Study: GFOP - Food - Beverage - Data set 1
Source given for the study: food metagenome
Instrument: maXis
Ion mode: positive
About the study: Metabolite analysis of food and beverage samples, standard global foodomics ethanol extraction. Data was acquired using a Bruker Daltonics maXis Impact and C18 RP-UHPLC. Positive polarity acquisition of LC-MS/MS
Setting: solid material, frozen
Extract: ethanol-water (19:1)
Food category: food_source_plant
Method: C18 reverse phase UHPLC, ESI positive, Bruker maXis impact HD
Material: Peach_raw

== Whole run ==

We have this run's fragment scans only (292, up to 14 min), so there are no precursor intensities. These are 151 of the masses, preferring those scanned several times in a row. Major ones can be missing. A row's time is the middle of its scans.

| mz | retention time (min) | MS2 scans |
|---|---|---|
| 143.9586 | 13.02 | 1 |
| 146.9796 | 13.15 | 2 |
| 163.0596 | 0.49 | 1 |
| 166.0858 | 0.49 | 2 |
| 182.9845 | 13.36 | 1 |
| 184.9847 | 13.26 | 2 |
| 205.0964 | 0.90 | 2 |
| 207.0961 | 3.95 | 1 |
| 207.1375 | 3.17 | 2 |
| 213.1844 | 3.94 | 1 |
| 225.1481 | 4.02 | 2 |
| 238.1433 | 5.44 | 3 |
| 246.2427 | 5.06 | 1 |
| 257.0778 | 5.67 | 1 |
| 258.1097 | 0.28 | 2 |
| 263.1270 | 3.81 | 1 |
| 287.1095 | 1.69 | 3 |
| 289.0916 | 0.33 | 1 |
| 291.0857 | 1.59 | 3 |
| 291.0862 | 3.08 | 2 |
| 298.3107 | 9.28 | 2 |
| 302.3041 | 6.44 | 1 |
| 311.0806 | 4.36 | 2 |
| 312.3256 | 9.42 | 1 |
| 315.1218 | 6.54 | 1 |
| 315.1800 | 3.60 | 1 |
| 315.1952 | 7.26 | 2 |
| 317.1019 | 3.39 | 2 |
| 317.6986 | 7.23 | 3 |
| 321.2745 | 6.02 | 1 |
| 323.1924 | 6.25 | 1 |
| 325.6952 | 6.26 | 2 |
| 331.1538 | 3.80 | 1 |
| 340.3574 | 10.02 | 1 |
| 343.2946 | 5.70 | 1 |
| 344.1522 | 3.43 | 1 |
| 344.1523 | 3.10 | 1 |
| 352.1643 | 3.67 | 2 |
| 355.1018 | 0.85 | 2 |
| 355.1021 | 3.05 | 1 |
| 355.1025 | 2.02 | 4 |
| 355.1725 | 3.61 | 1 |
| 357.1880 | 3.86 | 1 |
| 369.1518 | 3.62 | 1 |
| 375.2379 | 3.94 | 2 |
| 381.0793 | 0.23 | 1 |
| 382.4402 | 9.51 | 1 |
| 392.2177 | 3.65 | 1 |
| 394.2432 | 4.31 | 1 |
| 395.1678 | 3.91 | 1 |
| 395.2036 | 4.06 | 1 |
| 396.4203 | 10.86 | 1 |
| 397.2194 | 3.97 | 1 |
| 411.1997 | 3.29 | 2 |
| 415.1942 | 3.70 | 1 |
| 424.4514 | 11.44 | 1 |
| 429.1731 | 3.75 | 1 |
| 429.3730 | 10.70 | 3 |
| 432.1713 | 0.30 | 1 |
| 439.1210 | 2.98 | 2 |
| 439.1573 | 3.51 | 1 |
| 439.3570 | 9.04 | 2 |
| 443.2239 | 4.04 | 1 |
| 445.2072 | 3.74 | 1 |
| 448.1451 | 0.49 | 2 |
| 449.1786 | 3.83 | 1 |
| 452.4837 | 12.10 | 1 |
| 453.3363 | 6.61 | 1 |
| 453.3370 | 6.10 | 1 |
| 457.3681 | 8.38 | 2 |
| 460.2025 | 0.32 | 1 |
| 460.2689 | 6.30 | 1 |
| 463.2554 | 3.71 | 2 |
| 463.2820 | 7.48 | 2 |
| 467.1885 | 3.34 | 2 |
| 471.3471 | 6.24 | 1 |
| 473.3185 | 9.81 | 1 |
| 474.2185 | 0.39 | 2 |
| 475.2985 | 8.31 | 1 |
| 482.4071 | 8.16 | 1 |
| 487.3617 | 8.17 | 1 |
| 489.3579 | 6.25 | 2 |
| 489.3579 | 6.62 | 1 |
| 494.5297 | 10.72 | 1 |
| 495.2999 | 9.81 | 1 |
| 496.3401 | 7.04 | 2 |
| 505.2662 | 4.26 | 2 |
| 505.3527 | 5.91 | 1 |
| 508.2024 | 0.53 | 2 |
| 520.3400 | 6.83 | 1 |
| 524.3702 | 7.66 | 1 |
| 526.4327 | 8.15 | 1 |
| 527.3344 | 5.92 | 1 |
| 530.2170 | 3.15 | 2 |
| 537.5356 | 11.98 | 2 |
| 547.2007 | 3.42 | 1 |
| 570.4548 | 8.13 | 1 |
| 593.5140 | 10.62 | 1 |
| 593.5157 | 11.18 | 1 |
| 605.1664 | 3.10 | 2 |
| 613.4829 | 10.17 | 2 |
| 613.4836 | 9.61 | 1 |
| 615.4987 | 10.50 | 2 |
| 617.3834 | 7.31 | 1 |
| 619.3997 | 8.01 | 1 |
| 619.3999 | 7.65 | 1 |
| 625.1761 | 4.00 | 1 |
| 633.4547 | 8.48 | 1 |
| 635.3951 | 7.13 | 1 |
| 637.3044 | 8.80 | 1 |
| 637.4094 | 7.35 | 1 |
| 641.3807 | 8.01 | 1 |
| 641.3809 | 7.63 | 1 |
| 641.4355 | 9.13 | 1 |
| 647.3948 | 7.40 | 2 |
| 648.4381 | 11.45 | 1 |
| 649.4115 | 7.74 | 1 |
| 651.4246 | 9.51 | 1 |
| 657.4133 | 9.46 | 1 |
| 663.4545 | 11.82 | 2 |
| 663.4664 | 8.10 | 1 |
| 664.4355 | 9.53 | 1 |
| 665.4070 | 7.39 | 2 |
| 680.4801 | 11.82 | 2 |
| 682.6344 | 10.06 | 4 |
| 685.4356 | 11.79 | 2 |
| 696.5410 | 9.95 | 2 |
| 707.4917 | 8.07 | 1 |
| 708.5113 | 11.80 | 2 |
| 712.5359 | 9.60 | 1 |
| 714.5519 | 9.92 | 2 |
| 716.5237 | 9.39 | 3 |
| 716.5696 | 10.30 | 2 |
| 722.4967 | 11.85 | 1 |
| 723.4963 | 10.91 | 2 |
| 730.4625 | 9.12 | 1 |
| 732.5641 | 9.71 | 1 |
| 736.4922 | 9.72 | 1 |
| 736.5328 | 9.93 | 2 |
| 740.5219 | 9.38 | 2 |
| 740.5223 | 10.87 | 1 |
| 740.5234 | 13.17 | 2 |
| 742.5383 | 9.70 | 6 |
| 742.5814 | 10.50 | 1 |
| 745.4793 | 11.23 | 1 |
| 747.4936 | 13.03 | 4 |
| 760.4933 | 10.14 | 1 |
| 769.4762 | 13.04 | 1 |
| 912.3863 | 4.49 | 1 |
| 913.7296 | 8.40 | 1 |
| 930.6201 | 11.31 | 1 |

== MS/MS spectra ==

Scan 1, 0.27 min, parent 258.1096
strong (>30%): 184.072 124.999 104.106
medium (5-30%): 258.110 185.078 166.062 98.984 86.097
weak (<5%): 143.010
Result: [M+H]+ of Glycero-3-phosphocholine (C8H20NO6P); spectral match. C[N+](C)(C)CCOP(=O)([O-])OCC(O)CO.
Peaks:
  86.097 = C5H12N+
  98.984 = H4O4P+
  104.106 = C5H14NO+ choline
  124.999 = C2H6O4P+
  166.062 = C5H13NO3P+ (*P(=O)([O-])OCC[N+](C)(C)C)
  184.072 = C5H15NO4P+ phosphocholine head group
  258.110 = C8H21NO6P+ precursor

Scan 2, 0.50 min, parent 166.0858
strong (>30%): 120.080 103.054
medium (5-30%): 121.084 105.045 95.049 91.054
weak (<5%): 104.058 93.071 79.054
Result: Putatively Phenylalanine (C9H11NO2, [M+H]+): NC(Cc1ccccc1)C(=O)O. Belongs to Organic acids and derivatives / Carboxylic acids and derivatives.
Peaks:
  79.054 = C6H7+ (*c1ccccc1)
  91.054 = C7H7+ benzyl/tropylium
  93.071 = C7H9+ (*Cc1ccccc1)
  95.049 = C6H7O+ loss of C3H5NO
  103.054 = C8H7+ loss of CH5NO2
  120.080 = C8H10N+ phenylalanine immonium

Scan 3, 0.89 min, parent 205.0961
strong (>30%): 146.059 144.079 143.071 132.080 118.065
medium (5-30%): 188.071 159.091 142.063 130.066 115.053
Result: Tryptophan, C11H12N2O2, [M+H]+, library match (level 2). SMILES NC(Cc1c[nH]c2ccccc12)C(=O)O. Compound class: Indoles and derivatives.
Peaks:
  115.053 = C9H7+ loss of C2H6N2O2
  118.065 = C8H8N+ (*c1c[nH]c2ccccc12)
  132.080 = C9H10N+ (*Cc1c[nH]c2ccccc12)
  144.079 = C10H10N+ loss of CH3NO2
  146.059 = C9H8NO+ loss of C2H5NO
  159.091 = C10H11N2+ tryptophan immonium
  188.071 = C11H10NO2+ loss of NH3

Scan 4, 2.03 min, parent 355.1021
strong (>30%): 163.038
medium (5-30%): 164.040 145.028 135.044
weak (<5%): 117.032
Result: Neutral formula C16H18O9 ([M+H]+); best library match Chlorogenic Acid, SMILES O=C(C=Cc1ccc(O)c(O)c1)OC1CC(O)(C(=O)O)CC(O)C1O. Alternative with the same formula: Cryptochlorogenic acid (O=C(C=Cc1ccc(O)c(O)c1)OC1C(O)CC(O)(C(=O)O)CC1O). (Organic oxygen compounds > Organooxygen compounds).
Peaks:
  117.032 = C8H5O+
  135.044 = C8H7O2+
  145.028 = C9H5O2+
  163.038 = C9H7O3+

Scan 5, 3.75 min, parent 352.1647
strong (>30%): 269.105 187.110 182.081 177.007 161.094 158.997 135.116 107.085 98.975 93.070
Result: [M+H]+ of C20H21N3O3; probably H-phe-trp-oh, NC(Cc1ccccc1)C(=O)NC(Cc1c[nH]c2ccccc12)C(=O)O or a near isomer. This scan alone may not settle the call. Confidence 0.78.
Peaks:
  93.070 = C7H9+
  107.085 = C8H11+
  135.116 = C10H15+
  161.094 = C9H11N3+•
  182.081 = C9H12NO3+
  187.110 = C11H13N3+•
  269.105 = C16H15NO3+•

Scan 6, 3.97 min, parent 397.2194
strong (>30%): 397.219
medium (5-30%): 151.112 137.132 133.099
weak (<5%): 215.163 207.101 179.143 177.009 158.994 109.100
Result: Tentatively Tsangane L 3-glucoside, CC1=C(CCC(C)O)C(C)(C)CC(OC2OC(CO)C(O)C(O)C2O)C1 or a related isomer (C19H34O7, [M+Na]+). This ion alone may not settle the call. Confidence 0.61.
Peaks:
  109.100 = C8H13+
  137.132 = C10H17+
  151.112 = C10H15O+
  179.143 = C12H19O+
  207.101 = C12H15O3+
  215.163 = C12H23O3+
  397.219 = C19H34NaO7+ precursor

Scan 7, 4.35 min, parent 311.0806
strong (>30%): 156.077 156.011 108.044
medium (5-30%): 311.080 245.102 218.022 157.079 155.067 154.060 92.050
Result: [M+H]+ of C12H14N4O4S, probably Sulfadimethoxine, COc1cc(NS(=O)(=O)c2ccc(N)cc2)nc(OC)n1. Confidence 0.79. Likely class: Benzene and substituted derivatives.
Possible structures for C12H14N4O4S [M+H]+ (probability):
  Sulfadimethoxine, COc1cc(NS(=O)(=O)c2ccc(N)cc2)nc(OC)n1: 0.79
  sulphamoprine, COc1cc(OC)nc(NS(=O)(=O)c2ccc(N)cc2)n1: 0.09
  Sulfadoxine, COc1ncnc(NS(=O)(=O)c2ccc(N)cc2)c1OC: 0.05
  something else: 0.07
Peaks:
  92.050 = C6H6N+ (*c1ccc(N)cc1)
  108.044 = C6H6NO+
  154.060 = C6H8N3O2+ (*Nc1cc(OC)nc(OC)n1)
  156.011 = C6H6NO2S+ (*S(=O)(=O)c1ccc(N)cc1)
  156.077 = C6H10N3O2+ (*Nc1cc(OC)nc(OC)n1)
  218.022 = C6H8N3O4S+ (*S(=O)(=O)Nc1cc(OC)nc(OC)n1)
  245.102 = C12H13N4O2+ loss of H2O2S
  311.080 = C12H15N4O4S+ precursor

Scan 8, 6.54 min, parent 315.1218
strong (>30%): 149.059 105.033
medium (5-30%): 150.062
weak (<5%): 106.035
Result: [M+H]+ of C18H18O5; best candidate, uncertain: Diethylene glycol dibenzoate, O=C(OCCOCCOC(=O)c1ccccc1)c1ccccc1. Confidence 0.69.
Possible structures for C18H18O5 [M+H]+ (probability):
  Diethylene glycol dibenzoate, O=C(OCCOCCOC(=O)c1ccccc1)c1ccccc1: 0.69
  something else: 0.31
Peaks:
  105.033 = C7H5O+
  149.059 = C9H9O2+

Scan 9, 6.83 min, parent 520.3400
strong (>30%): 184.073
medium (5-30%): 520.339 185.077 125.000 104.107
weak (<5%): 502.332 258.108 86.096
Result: Fragments are those of a lysophosphatidylcholine. Mass fits LPC 18:2, C26H50NO7P, as [M+H]+.
Peaks:
  104.107 = C5H14NO+
  184.073 = C5H15NO4P+
  520.339 = C26H51NO7P+ precursor

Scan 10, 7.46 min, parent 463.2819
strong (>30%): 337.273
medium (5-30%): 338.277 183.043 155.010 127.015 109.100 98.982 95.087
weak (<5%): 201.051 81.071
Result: Tentatively CCCCCC=CCC=CCCCCCCCC(=O)OCC(O)COP(=O)(O)OCC or a related isomer (C23H43O7P, [M+H]+). Confidence 0.52. Likely class: Glycerophospholipids.
Possible structures for C23H43O7P [M+H]+ (probability):
  CCCCCC=CCC=CCCCCCCCC(=O)OCC(O)COP(=O)(O)OCC: 0.41
  CCCCCC=CCC=CCCCCCCCC(=O)OC(CO)COP(=O)(O)OCC (in silico): 0.05
  something else: 0.54
Peaks:
  109.100 = C8H13+
  127.015 = C2H8O4P+
  155.010 = C3H8O5P+
  183.043 = C12H7O2+
  201.051 = C5H14O6P+
  337.273 = C21H37O3+

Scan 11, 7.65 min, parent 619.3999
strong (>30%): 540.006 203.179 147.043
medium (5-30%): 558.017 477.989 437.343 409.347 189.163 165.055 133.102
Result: Tentatively 3-O-cis-Coumaroylmaslinic acid, CC1(C)CCC2(C(=O)O)CCC3(C)C(=CCC4C5(C)CC(O)C(OC(=O)C=Cc6ccc(O)cc6)C(C)(C)C5CCC43C)C2C1 or a related isomer (C39H54O6, [M+H]+). Confidence 0.52.
Possible structures for C39H54O6 [M+H]+ (probability):
  3-O-cis-Coumaroylmaslinic acid, CC1(C)CCC2(C(=O)O)CCC3(C)C(=CCC4C5(C)CC(O)C(OC(=O)C=Cc6ccc(O)cc6)C(C)(C)C5CCC43C)C2C1: 0.30
  CC1CCC2(C(=O)O)CCC3(C)C(=CCC4C5(C)CC(O)C(OC(=O)C=Cc6ccc(O)cc6)C(C)(C)C5CCC43C)C2C1C: 0.09
  coumaroylhederagenin, CC1(C)CCC2(C(=O)O)CCC3(C)C(=CCC4C5(C)CCC(O)C(C)(COC(=O)C=Cc6ccc(O)cc6)C5CCC43C)C2C1: 0.06
  3-O-E-p-coumaroyl alphitolic acid, C=C(C)C1CCC2(C(=O)O)CCC3(C)C(CCC4C5(C)CC(O)C(OC(=O)C=Cc6ccc(O)cc6)C(C)(C)C5CCC43C)C12: 0.05
  something else: 0.50
Peaks:
  133.102 = C10H13+
  147.043 = C9H7O2+
  165.055 = C9H9O3+
  189.163 = C14H21+
  203.179 = C15H23+
  409.347 = C29H45O+

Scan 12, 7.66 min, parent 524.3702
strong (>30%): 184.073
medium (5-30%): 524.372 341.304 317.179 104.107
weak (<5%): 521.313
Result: Fragments are those of a lysophosphatidylcholine. Mass fits LPC 18:0, C26H54NO7P, as [M+H]+. The spectrum gives chain length, not branching or attachment site.
Peaks:
  104.107 = C5H14NO+
  184.073 = C5H15NO4P+
  341.304 = C21H41O3+
  524.372 = C26H55NO7P+ precursor

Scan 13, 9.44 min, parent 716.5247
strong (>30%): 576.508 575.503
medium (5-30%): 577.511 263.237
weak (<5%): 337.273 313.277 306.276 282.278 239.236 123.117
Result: phosphatidylethanolamine; PE 34:2; C39H74NO8P; [M+H]+.
Peaks:
  123.117 = C9H15+
  239.236 = C16H31O+
  263.237 = C18H31O+
  282.278 = C18H36NO+
  337.273 = C21H37O3+
  575.503 = C37H67O4+

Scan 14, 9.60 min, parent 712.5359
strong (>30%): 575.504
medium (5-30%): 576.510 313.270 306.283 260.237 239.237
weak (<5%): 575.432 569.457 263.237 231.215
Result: Tentatively the lipid HexCer 34:3;O3 (C40H73NO9, [M+H]+). Confidence 0.67.
Peaks:
  239.237 = C16H31O+
  260.237 = C18H30N+
  263.237 = C18H31O+
  575.504 = C37H67O4+

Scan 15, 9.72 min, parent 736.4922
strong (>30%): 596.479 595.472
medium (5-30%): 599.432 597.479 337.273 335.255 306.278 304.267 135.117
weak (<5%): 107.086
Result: [M+H]+ of PE 36:6, C41H70NO8P (rule-based lipid annotation).
Peaks:
  107.086 = C8H11+
  135.117 = C10H15+
  306.278 = C20H36NO+
  337.273 = C21H37O3+
  595.472 = C39H63O4+

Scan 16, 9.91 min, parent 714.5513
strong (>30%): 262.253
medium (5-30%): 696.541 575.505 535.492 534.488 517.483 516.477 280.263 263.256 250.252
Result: Tentatively the lipid HexCer 34:2;O3 (C40H75NO9, [M+H]+). Confidence 0.53.
Peaks:
  250.252 = C17H32N+
  262.253 = C18H32N+
  280.263 = C18H34NO+
  516.477 = C34H62NO2+
  534.488 = C34H64NO3+
  696.541 = C40H74NO8+ loss of H2O

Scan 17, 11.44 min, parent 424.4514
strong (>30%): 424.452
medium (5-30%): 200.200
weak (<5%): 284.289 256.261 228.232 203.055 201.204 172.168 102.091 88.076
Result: Tentatively N-hexadecyldodecanamide, CCCCCCCCCCCCCCCCNC(=O)CCCCCCCCCCC or a related isomer (C28H57NO, [M+H]+). This scan alone may not settle the call. Confidence 0.50.
Possible structures for C28H57NO [M+H]+ (probability):
  N-hexadecyldodecanamide, CCCCCCCCCCCCCCCCNC(=O)CCCCCCCCCCC: 0.32
  N-dodecylhexadecanamide, CCCCCCCCCCCCCCCC(=O)NCCCCCCCCCCCC: 0.21
  N-tetradecyltetradecanamide, CCCCCCCCCCCCCCNC(=O)CCCCCCCCCCCCC: 0.15
  something else: 0.32
Peaks:
  88.076 = C4H10NO+
  102.091 = C5H12NO+
  200.200 = C12H26NO+
  228.232 = C14H30NO+
  424.452 = C28H58NO+ precursor

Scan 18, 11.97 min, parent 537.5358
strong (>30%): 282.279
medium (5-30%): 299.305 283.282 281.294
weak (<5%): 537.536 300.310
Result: Tentatively N-[2-(hexadecanoylamino)ethyl]hexadecanamide, CCCCCCCCCCCCCCCC(=O)NCCNC(=O)CCCCCCCCCCCCCCC or a related isomer (C34H68N2O2, [M+H]+). Confidence 0.68. Likely class: Fatty Acyls.
Peaks:
  281.294 = C18H37N2+
  282.279 = C18H36NO+
  299.305 = C18H39N2O+
  537.536 = C34H69N2O2+ precursor

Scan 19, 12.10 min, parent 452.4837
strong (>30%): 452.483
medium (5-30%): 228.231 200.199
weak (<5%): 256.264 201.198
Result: Tentatively N-hexadecyltetradecanamide, CCCCCCCCCCCCCCCCNC(=O)CCCCCCCCCCCCC or a related isomer (C30H61NO, [M+H]+). Confidence 0.51. Likely class: Fatty Acyls.
Possible structures for C30H61NO [M+H]+ (probability):
  N-hexadecyltetradecanamide, CCCCCCCCCCCCCCCCNC(=O)CCCCCCCCCCCCC: 0.36
  N-octadecyldodecanamide, CCCCCCCCCCCCCCCCCCNC(=O)CCCCCCCCCCC: 0.28
  N-tetradecylhexadecanamide, CCCCCCCCCCCCCCCC(=O)NCCCCCCCCCCCCCC: 0.19
  something else: 0.17
Peaks:
  200.199 = C12H26NO+
  228.231 = C14H30NO+
  452.483 = C30H62NO+ precursor

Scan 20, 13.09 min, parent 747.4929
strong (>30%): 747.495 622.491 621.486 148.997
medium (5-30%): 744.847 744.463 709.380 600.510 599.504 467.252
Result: Tentatively CCCCCC=CCC=CCCCCCCCC(=O)OCC(COP(=O)(O)OCC)OC(=O)CCCCCCCC=CCC=CCCCCC or a related isomer (C41H73O8P, [M+Na]+). Confidence 0.52. Likely class: Glycerophospholipids.
Peaks:
  148.997 = C2H7NaO4P+
  599.504 = C39H67O4+
  747.495 = C41H73NaO8P+ precursor

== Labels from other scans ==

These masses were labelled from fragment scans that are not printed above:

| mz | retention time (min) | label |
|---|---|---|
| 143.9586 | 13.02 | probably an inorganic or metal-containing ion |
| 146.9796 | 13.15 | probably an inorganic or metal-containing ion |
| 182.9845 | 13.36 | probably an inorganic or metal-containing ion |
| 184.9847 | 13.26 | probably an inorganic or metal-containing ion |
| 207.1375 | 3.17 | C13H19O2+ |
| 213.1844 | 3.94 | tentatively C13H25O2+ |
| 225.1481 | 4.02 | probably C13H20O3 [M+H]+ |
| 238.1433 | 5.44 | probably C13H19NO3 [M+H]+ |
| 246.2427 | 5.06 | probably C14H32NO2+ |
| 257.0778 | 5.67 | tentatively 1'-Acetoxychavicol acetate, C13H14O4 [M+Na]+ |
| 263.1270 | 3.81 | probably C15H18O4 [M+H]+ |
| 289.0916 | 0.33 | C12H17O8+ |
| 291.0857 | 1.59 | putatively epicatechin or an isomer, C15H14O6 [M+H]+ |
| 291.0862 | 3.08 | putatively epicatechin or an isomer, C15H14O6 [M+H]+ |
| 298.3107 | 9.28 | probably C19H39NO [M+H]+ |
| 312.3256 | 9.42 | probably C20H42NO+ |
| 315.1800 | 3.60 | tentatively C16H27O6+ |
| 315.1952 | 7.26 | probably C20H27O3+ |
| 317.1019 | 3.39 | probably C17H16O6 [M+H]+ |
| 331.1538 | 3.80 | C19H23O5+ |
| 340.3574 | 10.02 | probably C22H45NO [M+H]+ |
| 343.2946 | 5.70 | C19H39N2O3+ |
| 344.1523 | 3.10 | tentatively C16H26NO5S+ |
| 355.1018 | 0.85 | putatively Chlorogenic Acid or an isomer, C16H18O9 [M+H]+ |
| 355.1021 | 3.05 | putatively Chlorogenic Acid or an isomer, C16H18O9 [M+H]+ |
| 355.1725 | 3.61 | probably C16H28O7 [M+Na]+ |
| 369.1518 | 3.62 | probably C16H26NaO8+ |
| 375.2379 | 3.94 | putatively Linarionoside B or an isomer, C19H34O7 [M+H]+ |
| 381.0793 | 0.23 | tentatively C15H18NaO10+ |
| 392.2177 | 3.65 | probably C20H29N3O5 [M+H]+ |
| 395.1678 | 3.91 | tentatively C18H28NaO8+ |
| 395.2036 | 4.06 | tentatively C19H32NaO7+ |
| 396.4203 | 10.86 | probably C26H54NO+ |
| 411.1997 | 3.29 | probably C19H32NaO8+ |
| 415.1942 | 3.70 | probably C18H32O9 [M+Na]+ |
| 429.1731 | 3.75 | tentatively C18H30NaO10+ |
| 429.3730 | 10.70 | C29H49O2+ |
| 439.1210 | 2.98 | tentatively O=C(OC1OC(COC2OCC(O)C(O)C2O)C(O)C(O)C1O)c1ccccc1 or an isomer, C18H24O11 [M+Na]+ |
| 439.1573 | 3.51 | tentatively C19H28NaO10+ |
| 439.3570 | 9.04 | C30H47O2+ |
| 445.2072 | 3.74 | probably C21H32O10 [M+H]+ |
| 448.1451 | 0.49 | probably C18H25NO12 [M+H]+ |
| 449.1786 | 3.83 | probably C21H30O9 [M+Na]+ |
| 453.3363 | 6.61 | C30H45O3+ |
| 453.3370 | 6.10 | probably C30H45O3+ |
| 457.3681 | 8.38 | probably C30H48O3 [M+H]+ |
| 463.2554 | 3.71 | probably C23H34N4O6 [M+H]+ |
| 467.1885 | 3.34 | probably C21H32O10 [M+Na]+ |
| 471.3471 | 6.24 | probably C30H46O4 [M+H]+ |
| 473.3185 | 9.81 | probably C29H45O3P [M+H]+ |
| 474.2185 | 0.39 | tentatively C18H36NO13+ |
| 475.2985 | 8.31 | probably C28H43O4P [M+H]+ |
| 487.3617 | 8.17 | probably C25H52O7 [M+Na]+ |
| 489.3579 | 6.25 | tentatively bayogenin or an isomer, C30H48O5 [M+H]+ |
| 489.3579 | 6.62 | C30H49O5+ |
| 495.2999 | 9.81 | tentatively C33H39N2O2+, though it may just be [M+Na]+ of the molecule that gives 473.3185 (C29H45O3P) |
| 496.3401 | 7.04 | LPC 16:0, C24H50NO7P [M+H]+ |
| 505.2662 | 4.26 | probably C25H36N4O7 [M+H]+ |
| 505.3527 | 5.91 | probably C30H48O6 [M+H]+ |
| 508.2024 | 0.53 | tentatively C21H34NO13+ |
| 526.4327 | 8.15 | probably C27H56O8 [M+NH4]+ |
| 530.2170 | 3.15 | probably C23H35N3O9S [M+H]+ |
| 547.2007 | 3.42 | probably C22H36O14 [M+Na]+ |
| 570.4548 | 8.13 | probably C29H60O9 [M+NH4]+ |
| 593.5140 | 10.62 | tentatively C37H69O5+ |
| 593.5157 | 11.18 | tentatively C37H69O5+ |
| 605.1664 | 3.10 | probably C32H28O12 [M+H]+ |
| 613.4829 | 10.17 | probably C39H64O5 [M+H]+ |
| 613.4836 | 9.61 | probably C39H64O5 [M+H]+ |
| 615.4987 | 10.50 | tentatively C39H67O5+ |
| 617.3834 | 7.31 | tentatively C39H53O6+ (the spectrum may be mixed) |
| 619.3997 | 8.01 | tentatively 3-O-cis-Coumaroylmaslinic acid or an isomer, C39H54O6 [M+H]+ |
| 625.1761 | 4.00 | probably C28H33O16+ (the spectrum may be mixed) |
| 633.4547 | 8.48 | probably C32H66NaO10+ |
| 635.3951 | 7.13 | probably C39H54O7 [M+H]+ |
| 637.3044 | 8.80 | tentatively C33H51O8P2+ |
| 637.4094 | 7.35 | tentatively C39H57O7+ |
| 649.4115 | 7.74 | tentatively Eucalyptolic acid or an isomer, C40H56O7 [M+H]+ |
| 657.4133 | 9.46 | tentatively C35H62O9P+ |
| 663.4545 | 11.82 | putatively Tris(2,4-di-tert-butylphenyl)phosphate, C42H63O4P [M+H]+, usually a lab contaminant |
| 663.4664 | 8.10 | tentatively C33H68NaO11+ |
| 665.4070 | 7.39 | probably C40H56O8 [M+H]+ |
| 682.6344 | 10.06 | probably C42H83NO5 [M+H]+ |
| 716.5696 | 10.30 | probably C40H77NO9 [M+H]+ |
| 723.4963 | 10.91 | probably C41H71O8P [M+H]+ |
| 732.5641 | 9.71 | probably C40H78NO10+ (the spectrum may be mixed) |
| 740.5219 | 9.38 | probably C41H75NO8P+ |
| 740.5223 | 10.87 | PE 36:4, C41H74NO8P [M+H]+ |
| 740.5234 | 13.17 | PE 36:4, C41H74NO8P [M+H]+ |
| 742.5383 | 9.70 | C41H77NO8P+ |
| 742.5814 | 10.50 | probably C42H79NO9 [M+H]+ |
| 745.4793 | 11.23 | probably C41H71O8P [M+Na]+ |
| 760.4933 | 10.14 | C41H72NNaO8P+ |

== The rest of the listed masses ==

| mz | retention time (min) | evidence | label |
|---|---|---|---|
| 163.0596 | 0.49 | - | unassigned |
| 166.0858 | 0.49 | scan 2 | putatively Phenylalanine, C9H11NO2 [M+H]+ |
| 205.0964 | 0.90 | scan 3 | putatively Tryptophan, C11H12N2O2 [M+H]+ |
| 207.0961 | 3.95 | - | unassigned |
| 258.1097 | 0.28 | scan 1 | putatively Glycero-3-phosphocholine, C8H20NO6P [M+H]+ |
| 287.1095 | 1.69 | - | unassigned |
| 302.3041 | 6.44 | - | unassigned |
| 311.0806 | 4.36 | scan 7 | likely Sulfadimethoxine, C12H14N4O4S [M+H]+, often an added standard |
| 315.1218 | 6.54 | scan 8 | tentatively Diethylene glycol dibenzoate, C18H18O5 [M+H]+, usually a lab contaminant |
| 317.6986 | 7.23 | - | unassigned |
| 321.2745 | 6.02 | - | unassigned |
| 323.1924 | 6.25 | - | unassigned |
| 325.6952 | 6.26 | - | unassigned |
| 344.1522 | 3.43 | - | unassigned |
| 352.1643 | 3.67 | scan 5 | likely H-phe-trp-oh or an isomer, C20H21N3O3 [M+H]+ |
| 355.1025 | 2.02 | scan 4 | putatively Chlorogenic Acid or an isomer, C16H18O9 [M+H]+ |
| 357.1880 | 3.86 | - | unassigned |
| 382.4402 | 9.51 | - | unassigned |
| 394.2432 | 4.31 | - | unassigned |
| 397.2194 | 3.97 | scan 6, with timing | tentatively Tsangane L 3-glucoside or an isomer, C19H34O7 [M+Na]+, though it may just be [M+Na]+ of the molecule that gives 375.2379 (putatively Linarionoside B or an isomer) |
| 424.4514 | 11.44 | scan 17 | tentatively N-hexadecyldodecanamide or an isomer, C28H57NO [M+H]+ |
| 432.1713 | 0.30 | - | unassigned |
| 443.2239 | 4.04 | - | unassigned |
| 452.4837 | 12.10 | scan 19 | tentatively N-hexadecyltetradecanamide or an isomer, C30H61NO [M+H]+ |
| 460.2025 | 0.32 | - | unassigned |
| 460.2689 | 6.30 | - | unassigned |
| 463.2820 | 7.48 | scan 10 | tentatively CCCCCC=CCC=CCCCCCCCC(=O)OCC(O)COP(=O)(O)OCC or an isomer, C23H43O7P [M+H]+ |
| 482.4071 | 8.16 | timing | probably [M+NH4]+ of the molecule that gives 487.3617 (C25H52O7) |
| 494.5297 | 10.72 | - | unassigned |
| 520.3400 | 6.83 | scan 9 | LPC 18:2, C26H50NO7P [M+H]+ |
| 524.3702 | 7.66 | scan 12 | LPC 18:0, C26H54NO7P [M+H]+ |
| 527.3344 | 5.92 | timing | probably [M+Na]+ of the molecule that gives 505.3527 (C30H48O6) |
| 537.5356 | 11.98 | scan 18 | tentatively N-[2-(hexadecanoylamino)ethyl]hexadecanamide or an isomer, C34H68N2O2 [M+H]+, usually a lab contaminant |
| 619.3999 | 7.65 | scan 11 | tentatively 3-O-cis-Coumaroylmaslinic acid or an isomer, C39H54O6 [M+H]+ |
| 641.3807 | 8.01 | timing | probably [M+Na]+ of the molecule that gives 619.3997 (tentatively 3-O-cis-Coumaroylmaslinic acid or an isomer) |
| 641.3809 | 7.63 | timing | probably [M+Na]+ of the molecule that gives 619.3999 (tentatively 3-O-cis-Coumaroylmaslinic acid or an isomer) |
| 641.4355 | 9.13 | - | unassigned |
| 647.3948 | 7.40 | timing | probably [M+H-H2O]+ of the molecule that gives 665.4070 (C40H56O8) |
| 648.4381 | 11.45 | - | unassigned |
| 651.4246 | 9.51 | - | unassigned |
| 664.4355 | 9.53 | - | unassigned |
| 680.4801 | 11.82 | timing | probably [M+NH4]+ of the molecule that gives 663.4545 (putatively Tris(2,4-di-tert-butylphenyl)phosphate), usually a lab contaminant |
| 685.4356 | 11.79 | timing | probably [M+Na]+ of the molecule that gives 663.4545 (putatively Tris(2,4-di-tert-butylphenyl)phosphate), usually a lab contaminant |
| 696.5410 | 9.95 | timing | probably [M+H-H2O]+ of the molecule that gives 714.5519 (tentatively HexCer 34:2;O3) |
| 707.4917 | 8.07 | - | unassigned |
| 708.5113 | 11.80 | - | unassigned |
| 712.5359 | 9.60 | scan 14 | tentatively HexCer 34:3;O3, C40H73NO9 [M+H]+ |
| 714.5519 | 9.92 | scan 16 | tentatively HexCer 34:2;O3, C40H75NO9 [M+H]+ |
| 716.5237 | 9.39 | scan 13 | PE 34:2, C39H74NO8P [M+H]+ |
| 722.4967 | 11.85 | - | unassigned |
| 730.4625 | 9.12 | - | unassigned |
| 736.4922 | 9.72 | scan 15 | PE 36:6, C41H70NO8P [M+H]+ |
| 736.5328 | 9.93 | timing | probably [M+Na]+ of the molecule that gives 714.5519 (tentatively HexCer 34:2;O3) |
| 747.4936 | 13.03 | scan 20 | tentatively CCCCCC=CCC=CCCCCCCCC(=O)OCC(COP(=O)(O)OCC)OC(=O)CCCCCCCC=CCC=CCCCCC or an isomer, C41H73O8P [M+Na]+ |
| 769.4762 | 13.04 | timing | probably [M+2Na-H]+ of the molecule that gives 747.4936 (C41H73O8P) |
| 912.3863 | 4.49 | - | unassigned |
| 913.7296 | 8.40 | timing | probably [2M+H]+ of the molecule that gives 457.3681 (C30H48O3) |
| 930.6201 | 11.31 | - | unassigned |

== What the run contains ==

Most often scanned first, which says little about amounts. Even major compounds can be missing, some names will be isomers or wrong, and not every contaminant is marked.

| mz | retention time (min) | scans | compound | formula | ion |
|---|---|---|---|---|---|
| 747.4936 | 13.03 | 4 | tentatively CCCCCC=CCC=CCCCCCCCC(=O)OCC(COP(=O)(O)OCC)OC(=O)CCCCCCCC=CCC=CCCCCC or an isomer | C41H73O8P | [M+Na]+ |
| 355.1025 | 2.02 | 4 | putatively Chlorogenic Acid or an isomer | C16H18O9 | [M+H]+ |
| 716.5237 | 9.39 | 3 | PE 34:2 | C39H74NO8P | [M+H]+ |
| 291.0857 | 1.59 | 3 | putatively epicatechin or an isomer | C15H14O6 | [M+H]+ |
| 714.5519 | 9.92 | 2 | tentatively HexCer 34:2;O3 | C40H75NO9 | [M+H]+ |
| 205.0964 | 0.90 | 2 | putatively Tryptophan | C11H12N2O2 | [M+H]+ |
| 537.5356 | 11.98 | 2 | tentatively N-[2-(hexadecanoylamino)ethyl]hexadecanamide or an isomer, usually a lab contaminant | C34H68N2O2 | [M+H]+ |
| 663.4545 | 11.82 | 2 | putatively Tris(2,4-di-tert-butylphenyl)phosphate, usually a lab contaminant | C42H63O4P | [M+H]+ |
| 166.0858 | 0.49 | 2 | putatively Phenylalanine | C9H11NO2 | [M+H]+ |
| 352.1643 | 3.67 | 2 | likely H-phe-trp-oh or an isomer | C20H21N3O3 | [M+H]+ |
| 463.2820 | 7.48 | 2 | tentatively CCCCCC=CCC=CCCCCCCCC(=O)OCC(O)COP(=O)(O)OCC or an isomer | C23H43O7P | [M+H]+ |
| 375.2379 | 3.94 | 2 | putatively Linarionoside B or an isomer | C19H34O7 | [M+H]+ |
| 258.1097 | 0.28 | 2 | putatively Glycero-3-phosphocholine | C8H20NO6P | [M+H]+ |
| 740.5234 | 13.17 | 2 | PE 36:4 | C41H74NO8P | [M+H]+ |
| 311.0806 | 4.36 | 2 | likely Sulfadimethoxine, often an added standard | C12H14N4O4S | [M+H]+ |
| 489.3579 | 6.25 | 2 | tentatively bayogenin or an isomer | C30H48O5 | [M+H]+ |
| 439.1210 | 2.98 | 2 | tentatively O=C(OC1OC(COC2OCC(O)C(O)C2O)C(O)C(O)C1O)c1ccccc1 or an isomer | C18H24O11 | [M+Na]+ |
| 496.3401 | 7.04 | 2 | LPC 16:0 | C24H50NO7P | [M+H]+ |
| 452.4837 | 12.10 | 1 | tentatively N-hexadecyltetradecanamide or an isomer | C30H61NO | [M+H]+ |
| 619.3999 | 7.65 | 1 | tentatively 3-O-cis-Coumaroylmaslinic acid or an isomer | C39H54O6 | [M+H]+ |
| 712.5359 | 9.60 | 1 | tentatively HexCer 34:3;O3 | C40H73NO9 | [M+H]+ |
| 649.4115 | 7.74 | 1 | tentatively Eucalyptolic acid or an isomer | C40H56O7 | [M+H]+ |
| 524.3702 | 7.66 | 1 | LPC 18:0 | C26H54NO7P | [M+H]+ |
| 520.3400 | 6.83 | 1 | LPC 18:2 | C26H50NO7P | [M+H]+ |
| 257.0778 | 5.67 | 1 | tentatively 1'-Acetoxychavicol acetate | C13H14O4 | [M+Na]+ |
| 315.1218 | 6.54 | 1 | tentatively Diethylene glycol dibenzoate, usually a lab contaminant | C18H18O5 | [M+H]+ |
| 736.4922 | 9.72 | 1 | PE 36:6 | C41H70NO8P | [M+H]+ |
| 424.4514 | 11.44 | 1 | tentatively N-hexadecyldodecanamide or an isomer | C28H57NO | [M+H]+ |